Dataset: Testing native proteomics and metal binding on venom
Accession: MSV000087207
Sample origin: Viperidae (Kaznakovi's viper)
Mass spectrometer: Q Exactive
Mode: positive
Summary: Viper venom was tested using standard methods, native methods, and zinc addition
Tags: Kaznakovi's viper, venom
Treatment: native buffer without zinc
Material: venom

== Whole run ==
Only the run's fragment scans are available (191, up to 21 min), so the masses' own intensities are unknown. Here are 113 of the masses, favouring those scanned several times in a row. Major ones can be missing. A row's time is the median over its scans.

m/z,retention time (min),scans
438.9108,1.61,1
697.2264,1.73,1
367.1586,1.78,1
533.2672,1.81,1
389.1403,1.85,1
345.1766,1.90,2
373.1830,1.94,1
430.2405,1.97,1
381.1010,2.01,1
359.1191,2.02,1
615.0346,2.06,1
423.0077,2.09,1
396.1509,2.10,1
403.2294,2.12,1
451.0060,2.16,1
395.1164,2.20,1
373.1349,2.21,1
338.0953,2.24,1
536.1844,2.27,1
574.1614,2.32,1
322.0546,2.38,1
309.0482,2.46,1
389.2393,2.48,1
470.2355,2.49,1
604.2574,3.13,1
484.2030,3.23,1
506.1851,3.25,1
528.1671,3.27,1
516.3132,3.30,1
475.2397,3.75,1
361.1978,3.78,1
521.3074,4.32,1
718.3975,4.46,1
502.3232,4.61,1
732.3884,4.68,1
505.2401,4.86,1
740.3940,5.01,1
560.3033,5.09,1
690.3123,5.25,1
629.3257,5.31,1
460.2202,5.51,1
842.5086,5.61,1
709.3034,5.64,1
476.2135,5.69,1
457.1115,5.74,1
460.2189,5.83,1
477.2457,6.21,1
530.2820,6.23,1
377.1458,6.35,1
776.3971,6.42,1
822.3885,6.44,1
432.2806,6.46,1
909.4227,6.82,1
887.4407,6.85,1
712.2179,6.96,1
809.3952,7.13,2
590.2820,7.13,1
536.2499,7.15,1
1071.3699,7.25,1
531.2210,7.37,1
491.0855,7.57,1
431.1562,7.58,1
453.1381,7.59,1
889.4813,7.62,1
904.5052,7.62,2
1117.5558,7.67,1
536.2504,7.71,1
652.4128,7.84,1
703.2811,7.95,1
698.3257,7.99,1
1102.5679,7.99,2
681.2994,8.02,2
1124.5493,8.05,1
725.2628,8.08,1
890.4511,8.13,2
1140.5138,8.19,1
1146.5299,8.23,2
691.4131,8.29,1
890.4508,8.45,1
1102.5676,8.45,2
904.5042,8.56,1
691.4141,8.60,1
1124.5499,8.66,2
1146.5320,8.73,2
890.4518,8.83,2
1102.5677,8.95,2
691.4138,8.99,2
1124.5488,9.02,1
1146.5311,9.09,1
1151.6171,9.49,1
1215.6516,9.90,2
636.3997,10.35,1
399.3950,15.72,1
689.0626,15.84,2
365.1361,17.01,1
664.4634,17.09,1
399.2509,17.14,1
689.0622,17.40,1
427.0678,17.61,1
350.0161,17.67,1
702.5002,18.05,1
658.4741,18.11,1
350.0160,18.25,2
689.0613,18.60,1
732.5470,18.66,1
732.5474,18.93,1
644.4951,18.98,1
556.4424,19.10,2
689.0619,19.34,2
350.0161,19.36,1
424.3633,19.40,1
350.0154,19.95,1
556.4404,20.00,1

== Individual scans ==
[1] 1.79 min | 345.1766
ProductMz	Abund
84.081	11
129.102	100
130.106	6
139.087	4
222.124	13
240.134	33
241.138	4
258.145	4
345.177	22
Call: Ion C14H25N4O6+, likely [M+H]+ of C14H24N4O6; structure open.
Peak formulas, by exact mass:
- 84.081 C5H10N+
- 129.102 C6H13N2O+
- 222.124 C11H16N3O2+
- 240.134 C11H18N3O3+
- 258.145 C11H20N3O4+
- 345.177 C14H25N4O6+ (precursor)
Ranked candidates:
- NCCCCC(NC(=O)C1CCC(=O)N1)C(=O)NC(CO)C(=O)O as [M+H]+: 0.45
- Glu-Lys-Ser, NCCCCC(NC(=O)C(N)CCC(=O)O)C(=O)NC(CO)C(=O)O as [M+H-H2O]+: 0.24
- other: 0.31

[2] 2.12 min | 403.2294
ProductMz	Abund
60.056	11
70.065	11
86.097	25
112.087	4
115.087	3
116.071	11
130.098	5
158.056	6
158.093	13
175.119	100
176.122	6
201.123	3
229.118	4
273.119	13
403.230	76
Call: [M+H]+ of C16H30N6O6; a weak lead is Asp-Ile-Arg, CCC(C)C(NC(=O)C(N)CC(=O)O)C(=O)NC(CCCN=C(N)N)C(=O)O or something close to it. Class: Polypeptides.
Peak formulas, by exact mass:
- 70.065 C4H8N+
- 86.097 C5H12N+
- 112.087 C5H10N3+
- 116.071 C5H10NO2+
- 130.098 C5H12N3O+
- 158.056 C5H8N3O3+
- 158.093 C6H12N3O2+
- 175.119 C6H15N4O2+
- 273.119 C10H17N4O5+
- 403.230 C16H31N6O6+ (precursor)

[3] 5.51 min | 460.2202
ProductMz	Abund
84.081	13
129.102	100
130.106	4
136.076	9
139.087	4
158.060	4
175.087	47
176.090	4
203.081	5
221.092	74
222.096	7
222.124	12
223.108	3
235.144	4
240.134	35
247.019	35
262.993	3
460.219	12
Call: Ion C22H30N5O6+, likely [M+H]+ of C22H29N5O6; structure open. Class: Carboxylic acids and derivatives.
Peak formulas, by exact mass:
- 84.081 C5H10N+
- 129.102 C6H13N2O+
- 136.076 C8H10NO+
- 175.087 C10H11N2O+
- 203.081 C11H11N2O2+
- 221.092 C11H13N2O3+
- 222.124 C11H16N3O2+
- 235.144 C13H19N2O2+
- 240.134 C11H18N3O3+
- 460.219 C22H30N5O6+ (precursor)
Ranked candidates for C22H29N5O6 [M+H]+:
- NCCCCC(NC(=O)C1CCC(=O)N1)C(=O)NC(Cc1c[nH]c2ccc(O)cc12)C(=O)O (in silico): 0.17
- NCCCCC(NC(=O)C1CCC(=O)N1)C(=O)NC(CC1C(=O)Nc2ccccc21)C(=O)O (in silico): 0.03
- other: 0.80

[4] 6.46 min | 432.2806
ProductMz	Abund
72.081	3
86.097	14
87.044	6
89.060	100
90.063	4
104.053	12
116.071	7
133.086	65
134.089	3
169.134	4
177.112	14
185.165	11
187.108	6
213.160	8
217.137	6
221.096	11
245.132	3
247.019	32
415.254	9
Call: Likely Nonaethylene glycol, OCCOCCOCCOCCOCCOCCOCCOCCOCCO (C18H38O10, [M+NH4]+). Class: Organooxygen compounds.
Peak formulas, by exact mass:
- 87.044 C4H7O2+
- 89.060 C4H9O2+
- 133.086 C6H13O3+
- 177.112 C8H17O4+
- 415.254 C18H39O10+
Ranked candidates for C18H38O10 [M+NH4]+:
- Nonaethylene glycol, OCCOCCOCCOCCOCCOCCOCCOCCOCCO: 0.82
- other: 0.18

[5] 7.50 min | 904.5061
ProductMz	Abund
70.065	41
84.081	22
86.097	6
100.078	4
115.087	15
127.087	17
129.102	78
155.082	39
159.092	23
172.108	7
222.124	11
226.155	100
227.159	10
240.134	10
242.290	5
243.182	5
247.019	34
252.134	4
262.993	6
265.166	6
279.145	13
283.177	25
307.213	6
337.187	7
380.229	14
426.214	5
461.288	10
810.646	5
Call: Ion C45H66N11O9+, likely [M+H]+ of C45H65N11O9; structure open. Class: Carboxylic acids and derivatives.
Peak formulas, by exact mass:
- 70.065 C4H8N+
- 84.081 C5H10N+
- 86.097 C5H12N+
- 115.087 C5H11N2O+
- 127.087 C6H11N2O+
- 129.102 C6H13N2O+
- 155.082 C7H11N2O2+
- 159.092 C10H11N2+
- 172.108 C7H14N3O2+
- 222.124 C11H16N3O2+
- 243.182 C11H23N4O2+

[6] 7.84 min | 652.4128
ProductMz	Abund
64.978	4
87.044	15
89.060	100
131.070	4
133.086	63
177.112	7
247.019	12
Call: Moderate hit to HO-PEG14-OH, C(CO)OCCOCCOCCOCCOCCOCCOCCOCCOCCOCCOCCOCCOCCO; C28H58O15 as [M+NH4]+. The formula is firmer than the structure.
Peak formulas, by exact mass:
- 87.044 C4H7O2+
- 89.060 C4H9O2+
- 131.070 C6H11O3+
- 133.086 C6H13O3+
- 177.112 C8H17O4+

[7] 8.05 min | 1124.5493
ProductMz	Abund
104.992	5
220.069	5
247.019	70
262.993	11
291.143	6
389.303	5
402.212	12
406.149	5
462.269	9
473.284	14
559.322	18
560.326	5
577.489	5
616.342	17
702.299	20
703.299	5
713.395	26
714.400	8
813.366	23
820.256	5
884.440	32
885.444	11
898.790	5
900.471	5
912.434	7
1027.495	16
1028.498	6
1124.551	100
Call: Ion C53H75N13NaO13+, likely [M+Na]+ of C53H75N13O13; structure open. Another ion of the same compound would help confirm this.

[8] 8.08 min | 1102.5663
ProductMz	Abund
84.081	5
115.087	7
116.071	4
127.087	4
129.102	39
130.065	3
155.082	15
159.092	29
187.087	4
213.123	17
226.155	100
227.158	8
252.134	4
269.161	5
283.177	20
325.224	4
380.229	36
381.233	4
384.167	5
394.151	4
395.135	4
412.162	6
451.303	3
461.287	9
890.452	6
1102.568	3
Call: Elutes with scan 7, and the two masses fit one molecule, C53H75N13O13, as [M+Na]+ there and [M+H]+ here. So this ion is probably C53H76N13O13+.
Peak formulas, by exact mass:
- 84.081 C5H10N+
- 115.087 C5H11N2O+
- 127.087 C6H11N2O+
- 129.102 C6H13N2O+
- 155.082 C7H11N2O2+
- 159.092 C10H11N2+
- 1102.568 C53H76N13O13+ (precursor)

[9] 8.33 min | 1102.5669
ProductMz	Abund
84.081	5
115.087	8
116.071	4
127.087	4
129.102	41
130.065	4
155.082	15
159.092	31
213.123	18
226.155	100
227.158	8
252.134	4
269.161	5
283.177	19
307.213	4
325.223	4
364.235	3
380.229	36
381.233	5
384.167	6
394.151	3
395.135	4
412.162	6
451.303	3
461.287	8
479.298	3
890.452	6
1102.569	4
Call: Ion C53H76N13O13+, likely [M+H]+ of C53H75N13O13; structure open.
Peak formulas, by exact mass:
- 84.081 C5H10N+
- 115.087 C5H11N2O+
- 116.071 C5H10NO2+
- 127.087 C6H11N2O+
- 129.102 C6H13N2O+
- 155.082 C7H11N2O2+
- 159.092 C10H11N2+
- 1102.569 C53H76N13O13+ (precursor)

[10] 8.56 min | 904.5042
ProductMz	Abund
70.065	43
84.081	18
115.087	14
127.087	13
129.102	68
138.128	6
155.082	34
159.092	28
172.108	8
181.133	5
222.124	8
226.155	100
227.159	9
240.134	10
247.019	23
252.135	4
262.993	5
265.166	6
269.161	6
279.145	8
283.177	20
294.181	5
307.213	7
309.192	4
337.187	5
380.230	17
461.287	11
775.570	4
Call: Ion C45H66N11O9+, likely [M+H]+ of C45H65N11O9; structure open. Class: Carboxylic acids and derivatives.
Peak formulas, by exact mass:
- 70.065 C4H8N+
- 84.081 C5H10N+
- 115.087 C5H11N2O+
- 127.087 C6H11N2O+
- 129.102 C6H13N2O+
- 138.128 C9H16N+
- 155.082 C7H11N2O2+
- 159.092 C10H11N2+
- 172.108 C7H14N3O2+
- 181.133 C10H17N2O+
- 222.124 C11H16N3O2+
- 252.135 C12H18N3O3+

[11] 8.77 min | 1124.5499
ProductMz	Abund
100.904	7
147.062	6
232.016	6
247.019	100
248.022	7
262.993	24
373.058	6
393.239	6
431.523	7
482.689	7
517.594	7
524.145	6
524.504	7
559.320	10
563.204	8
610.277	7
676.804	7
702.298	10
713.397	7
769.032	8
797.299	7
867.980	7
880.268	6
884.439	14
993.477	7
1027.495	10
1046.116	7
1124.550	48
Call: Ion C53H75N13NaO13+, likely [M+Na]+ of C53H75N13O13; structure open. Another ion of the same compound would help confirm this.

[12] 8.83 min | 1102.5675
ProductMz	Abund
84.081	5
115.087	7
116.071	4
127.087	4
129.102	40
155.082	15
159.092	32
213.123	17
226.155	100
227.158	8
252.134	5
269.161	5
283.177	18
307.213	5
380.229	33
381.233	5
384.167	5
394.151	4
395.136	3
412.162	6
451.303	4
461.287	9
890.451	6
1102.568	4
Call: Ion C53H76N13O13+, likely [M+H]+ of C53H75N13O13; structure open.
Peak formulas, by exact mass:
- 84.081 C5H10N+
- 115.087 C5H11N2O+
- 127.087 C6H11N2O+
- 129.102 C6H13N2O+
- 155.082 C7H11N2O2+
- 159.092 C10H11N2+
- 1102.568 C53H76N13O13+ (precursor)

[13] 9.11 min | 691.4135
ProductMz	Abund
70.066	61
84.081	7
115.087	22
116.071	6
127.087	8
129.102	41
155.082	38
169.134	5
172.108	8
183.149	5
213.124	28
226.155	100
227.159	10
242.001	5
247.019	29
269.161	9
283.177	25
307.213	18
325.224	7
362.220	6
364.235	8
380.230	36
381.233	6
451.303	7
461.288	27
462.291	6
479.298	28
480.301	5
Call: Ion C33H55N8O8+, likely [M+H]+ of C33H54N8O8; structure open.
Peak formulas, by exact mass:
- 70.066 C4H8N+
- 84.081 C5H10N+
- 115.087 C5H11N2O+
- 116.071 C5H10NO2+
- 127.087 C6H11N2O+
- 129.102 C6H13N2O+
- 155.082 C7H11N2O2+
- 169.134 C9H17N2O+
- 172.108 C7H14N3O2+
- 183.149 C10H19N2O+
- 213.124 C10H17N2O3+
- 226.155 C11H20N3O2+
Ranked candidates for C33H54N8O8 [M+H]+:
- CC(C)C(NC(=O)C(CCCCN)NC(=O)C1CCCN1C(=O)CNC(=O)C1CCCN1)C(=O)N1CCCC1C(=O)N1CCCC1C(=O)O (in silico): 0.21
- other: 0.79

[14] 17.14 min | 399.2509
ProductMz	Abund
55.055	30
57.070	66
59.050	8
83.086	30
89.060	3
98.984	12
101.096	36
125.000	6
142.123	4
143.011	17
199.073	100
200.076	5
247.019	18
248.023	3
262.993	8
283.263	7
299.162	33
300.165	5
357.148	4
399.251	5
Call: C18H39O7P, seen as [M+H]+; assigned to Tri(butoxyethyl)phosphate, CCCCOCCOP(=O)(OCCOCCCC)OCCOCCCC. Class: Organic phosphoric acids and derivatives.
Peak formulas, by exact mass:
- 55.055 C4H7+
- 57.070 C4H9+
- 59.050 C3H7O+
- 83.086 C6H11+
- 98.984 H4O4P+
- 101.096 C6H13O+
- 125.000 C2H6O4P+
- 143.011 C2H8O5P+
- 199.073 C6H16O5P+
- 299.162 C12H28O6P+
- 399.251 C18H40O7P+ (precursor)
Ranked candidates for C18H39O7P [M+H]+:
- Tri(butoxyethyl)phosphate, CCCCOCCOP(=O)(OCCOCCCC)OCCOCCCC: 0.96
- other: 0.04

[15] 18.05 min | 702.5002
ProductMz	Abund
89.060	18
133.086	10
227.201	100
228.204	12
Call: [M+NH4]+ of C34H68O13; probably CCCCCCCCCCCC(=O)OCCOCCOCCOCCOCCOCCOCCOCCOCCOCCOCCO or a near isomer. Class: Fatty Acyls.
Peak formulas, by exact mass:
- 89.060 C4H9O2+
- 133.086 C6H13O3+
- 227.201 C14H27O2+

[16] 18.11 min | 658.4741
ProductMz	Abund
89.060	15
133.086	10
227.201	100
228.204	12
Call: [M+NH4]+ of C32H64O12; probably CCCCCCCCCCCC(=O)OCCOCCOCCOCCOCCOCCOCCOCCOCCOCCO or a near isomer. Class: Fatty Acyls.
Peak formulas, by exact mass:
- 89.060 C4H9O2+
- 133.086 C6H13O3+
- 227.201 C14H27O2+

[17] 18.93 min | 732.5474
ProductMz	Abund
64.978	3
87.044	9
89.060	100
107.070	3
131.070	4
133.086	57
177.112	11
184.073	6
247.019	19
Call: [M+NH4]+ of C36H74O13; a weak lead is CCCCCCCCCCCCOCCOCCOCCOCCOCCOCCOCCOCCOCCOCCOCCOCCO or something close to it. Class: Organooxygen compounds.
Peak formulas, by exact mass:
- 87.044 C4H7O2+
- 89.060 C4H9O2+
- 133.086 C6H13O3+
- 177.112 C8H17O4+

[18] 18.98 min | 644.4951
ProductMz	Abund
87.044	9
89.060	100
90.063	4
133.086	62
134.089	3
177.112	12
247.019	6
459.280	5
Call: Ion C32H70NO11+, likely [M+NH4]+ of C32H66O11; structure open. Class: Organooxygen compounds.
Peak formulas, by exact mass:
- 87.044 C4H7O2+
- 89.060 C4H9O2+
- 133.086 C6H13O3+
- 177.112 C8H17O4+
- 459.280 C20H43O11+
Ranked candidates for C32H66O11 [M+NH4]+:
- CCCCCCCCCCCCOCCOCCOCCOCCOCCOCCOCCOCCOCCOCCO: 0.37
- CC(C)CC(C)CC(CC(C)C)OCCOCCOCCOCCOCCOCCOCCOCCOCCOCCO: 0.06
- CCCCCCCCCCC(C)OCCOCCOCCOCCOCCOCCOCCOCCOCCOCCO (in silico): 0.04
- other: 0.53

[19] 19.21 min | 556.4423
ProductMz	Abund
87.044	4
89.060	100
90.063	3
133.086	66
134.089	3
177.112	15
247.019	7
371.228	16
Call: [M+NH4]+ of C28H58O9; probably Octaethylene glycol monododecyl ether, CCCCCCCCCCCCOCCOCCOCCOCCOCCOCCOCCOCCO or a near isomer. Class: Organooxygen compounds.
Peak formulas, by exact mass:
- 87.044 C4H7O2+
- 89.060 C4H9O2+
- 133.086 C6H13O3+
- 177.112 C8H17O4+
- 371.228 C16H35O9+

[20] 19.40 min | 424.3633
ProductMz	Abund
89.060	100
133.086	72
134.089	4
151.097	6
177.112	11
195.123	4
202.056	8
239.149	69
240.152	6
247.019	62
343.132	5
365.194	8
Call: [M+NH4]+ of C22H46O6; probably Laureth-5, CCCCCCCCCCCCOCCOCCOCCOCCOCCO or a near isomer.
Peak formulas, by exact mass:
- 151.097 C6H15O4+
- 195.123 C8H19O5+
- 239.149 C10H23O6+
Ranked candidates for C22H46O6 [M+NH4]+:
- Laureth-5, CCCCCCCCCCCCOCCOCCOCCOCCOCCO: 0.47
- CCCCCCCCCCC(C)OCCOCCOCCOCCOCCO: 0.17
- CCCCCCCCCC(CC)OCCOCCOCCOCCOCCO: 0.09
- CCCCCCCC(CCCC)OCCOCCOCCOCCOCCO: 0.04
- other: 0.23

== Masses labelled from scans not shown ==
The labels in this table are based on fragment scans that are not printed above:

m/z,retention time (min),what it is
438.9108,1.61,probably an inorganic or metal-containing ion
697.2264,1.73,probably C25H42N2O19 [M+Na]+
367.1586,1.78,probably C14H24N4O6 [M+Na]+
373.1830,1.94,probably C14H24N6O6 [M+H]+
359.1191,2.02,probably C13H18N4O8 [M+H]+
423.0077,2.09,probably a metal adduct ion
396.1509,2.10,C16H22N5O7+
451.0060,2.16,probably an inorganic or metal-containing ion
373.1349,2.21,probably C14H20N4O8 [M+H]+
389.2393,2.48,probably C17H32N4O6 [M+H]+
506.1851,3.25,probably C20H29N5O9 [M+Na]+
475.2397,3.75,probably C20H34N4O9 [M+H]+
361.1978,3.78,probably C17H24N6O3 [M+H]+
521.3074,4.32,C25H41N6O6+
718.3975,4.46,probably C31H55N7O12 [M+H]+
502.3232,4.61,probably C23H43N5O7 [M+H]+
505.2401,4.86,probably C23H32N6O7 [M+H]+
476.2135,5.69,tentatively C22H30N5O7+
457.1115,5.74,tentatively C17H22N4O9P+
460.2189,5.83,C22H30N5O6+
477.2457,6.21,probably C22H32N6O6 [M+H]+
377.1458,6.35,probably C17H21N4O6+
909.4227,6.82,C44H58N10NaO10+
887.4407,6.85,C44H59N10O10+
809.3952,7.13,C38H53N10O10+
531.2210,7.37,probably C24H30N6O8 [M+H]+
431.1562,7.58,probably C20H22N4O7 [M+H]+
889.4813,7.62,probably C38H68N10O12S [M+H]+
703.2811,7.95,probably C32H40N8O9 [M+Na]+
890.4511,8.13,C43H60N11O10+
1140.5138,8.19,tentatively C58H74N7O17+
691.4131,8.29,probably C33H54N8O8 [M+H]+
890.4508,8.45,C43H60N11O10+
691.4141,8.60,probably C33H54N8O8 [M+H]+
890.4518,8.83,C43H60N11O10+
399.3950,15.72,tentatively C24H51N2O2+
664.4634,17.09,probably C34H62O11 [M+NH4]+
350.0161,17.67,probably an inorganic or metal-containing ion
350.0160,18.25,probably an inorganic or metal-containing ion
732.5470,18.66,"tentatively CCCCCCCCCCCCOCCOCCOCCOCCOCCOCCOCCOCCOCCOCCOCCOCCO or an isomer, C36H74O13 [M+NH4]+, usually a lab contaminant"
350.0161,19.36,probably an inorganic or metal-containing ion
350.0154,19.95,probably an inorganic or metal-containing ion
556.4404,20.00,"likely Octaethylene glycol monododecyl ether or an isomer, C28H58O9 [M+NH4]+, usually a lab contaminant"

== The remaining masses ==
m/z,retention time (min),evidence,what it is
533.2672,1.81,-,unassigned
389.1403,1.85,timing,probably [M+2Na-H]+ of the molecule that gives 345.1766 (C14H24N4O6)
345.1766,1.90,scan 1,probably C14H24N4O6 [M+H]+
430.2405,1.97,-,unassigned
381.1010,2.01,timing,probably [M+Na]+ of the molecule that gives 359.1191 (C13H18N4O8)
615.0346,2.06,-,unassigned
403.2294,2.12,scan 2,"tentatively Asp-Ile-Arg or an isomer, C16H30N6O6 [M+H]+"
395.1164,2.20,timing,probably [M+Na]+ of the molecule that gives 373.1349 (C14H20N4O8)
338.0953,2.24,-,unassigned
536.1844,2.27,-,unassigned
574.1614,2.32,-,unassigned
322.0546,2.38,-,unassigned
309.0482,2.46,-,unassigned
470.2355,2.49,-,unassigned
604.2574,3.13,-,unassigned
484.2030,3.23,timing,probably [M+H]+ of the molecule that gives 506.1851 (C20H29N5O9)
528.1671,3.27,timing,probably [M+2Na-H]+ of the molecule that gives 506.1851 (C20H29N5O9)
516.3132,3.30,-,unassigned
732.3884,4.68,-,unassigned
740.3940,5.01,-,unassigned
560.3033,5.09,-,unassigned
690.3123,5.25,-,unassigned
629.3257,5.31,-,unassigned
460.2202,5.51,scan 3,probably C22H29N5O6 [M+H]+
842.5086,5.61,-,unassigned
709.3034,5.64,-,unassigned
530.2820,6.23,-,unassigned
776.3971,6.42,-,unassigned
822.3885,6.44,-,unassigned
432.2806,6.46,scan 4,"likely Nonaethylene glycol, C18H38O10 [M+NH4]+, usually a lab contaminant"
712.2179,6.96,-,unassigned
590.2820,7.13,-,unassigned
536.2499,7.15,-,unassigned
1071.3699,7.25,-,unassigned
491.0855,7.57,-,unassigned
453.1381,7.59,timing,probably [M+Na]+ of the molecule that gives 431.1562 (C20H22N4O7)
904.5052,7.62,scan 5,probably C45H65N11O9 [M+H]+
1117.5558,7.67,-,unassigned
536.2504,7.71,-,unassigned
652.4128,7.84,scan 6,"tentatively HO-PEG14-OH or an isomer, C28H58O15 [M+NH4]+, usually a lab contaminant"
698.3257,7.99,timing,probably [M+NH4]+ of the molecule that gives 703.2811 (C32H40N8O9)
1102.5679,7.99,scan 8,probably C53H75N13O13 [M+H]+
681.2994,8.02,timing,probably [M+H]+ of the molecule that gives 703.2811 (C32H40N8O9)
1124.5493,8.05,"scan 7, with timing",probably [M+Na]+ of the molecule that gives 1102.5679 (C53H75N13O13)
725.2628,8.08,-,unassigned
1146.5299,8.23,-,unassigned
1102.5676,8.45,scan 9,probably C53H75N13O13 [M+H]+
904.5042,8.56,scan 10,probably C45H65N11O9 [M+H]+
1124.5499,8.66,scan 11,probably C53H75N13O13 [M+Na]+
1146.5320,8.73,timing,probably [M+2Na-H]+ of the molecule that gives 1124.5499 (C53H75N13O13)
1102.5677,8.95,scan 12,probably C53H75N13O13 [M+H]+
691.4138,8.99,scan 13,probably C33H54N8O8 [M+H]+
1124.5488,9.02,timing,probably [M+Na]+ of the molecule that gives 1102.5677 (C53H75N13O13)
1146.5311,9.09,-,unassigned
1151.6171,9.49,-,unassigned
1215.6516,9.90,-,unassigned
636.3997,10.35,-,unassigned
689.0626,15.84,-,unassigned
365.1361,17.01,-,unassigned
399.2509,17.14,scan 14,"Tri(butoxyethyl)phosphate, C18H39O7P [M+H]+, usually a lab contaminant"
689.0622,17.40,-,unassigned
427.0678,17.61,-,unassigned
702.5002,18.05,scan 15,"likely CCCCCCCCCCCC(=O)OCCOCCOCCOCCOCCOCCOCCOCCOCCOCCOCCO or an isomer, C34H68O13 [M+NH4]+, usually a lab contaminant"
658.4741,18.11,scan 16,"likely CCCCCCCCCCCC(=O)OCCOCCOCCOCCOCCOCCOCCOCCOCCOCCO or an isomer, C32H64O12 [M+NH4]+, usually a lab contaminant"
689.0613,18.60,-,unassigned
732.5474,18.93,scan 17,"tentatively CCCCCCCCCCCCOCCOCCOCCOCCOCCOCCOCCOCCOCCOCCOCCOCCO or an isomer, C36H74O13 [M+NH4]+, usually a lab contaminant"
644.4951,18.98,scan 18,probably C32H66O11 [M+NH4]+
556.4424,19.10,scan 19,"likely Octaethylene glycol monododecyl ether or an isomer, C28H58O9 [M+NH4]+, usually a lab contaminant"
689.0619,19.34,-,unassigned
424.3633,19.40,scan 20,"likely Laureth-5 or an isomer, C22H46O6 [M+NH4]+, usually a lab contaminant"

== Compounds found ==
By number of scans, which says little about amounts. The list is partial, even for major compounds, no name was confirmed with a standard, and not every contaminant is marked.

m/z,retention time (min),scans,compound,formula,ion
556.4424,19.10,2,"likely Octaethylene glycol monododecyl ether or an isomer, usually a lab contaminant",C28H58O9,[M+NH4]+
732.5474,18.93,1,"tentatively CCCCCCCCCCCCOCCOCCOCCOCCOCCOCCOCCOCCOCCOCCOCCOCCO or an isomer, usually a lab contaminant",C36H74O13,[M+NH4]+
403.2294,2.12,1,tentatively Asp-Ile-Arg or an isomer,C16H30N6O6,[M+H]+
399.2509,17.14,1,"Tri(butoxyethyl)phosphate, usually a lab contaminant",C18H39O7P,[M+H]+
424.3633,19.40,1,"likely Laureth-5 or an isomer, usually a lab contaminant",C22H46O6,[M+NH4]+
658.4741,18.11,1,"likely CCCCCCCCCCCC(=O)OCCOCCOCCOCCOCCOCCOCCOCCOCCOCCO or an isomer, usually a lab contaminant",C32H64O12,[M+NH4]+
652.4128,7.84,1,"tentatively HO-PEG14-OH or an isomer, usually a lab contaminant",C28H58O15,[M+NH4]+
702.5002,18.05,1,"likely CCCCCCCCCCCC(=O)OCCOCCOCCOCCOCCOCCOCCOCCOCCOCCOCCO or an isomer, usually a lab contaminant",C34H68O13,[M+NH4]+
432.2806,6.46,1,"likely Nonaethylene glycol, usually a lab contaminant",C18H38O10,[M+NH4]+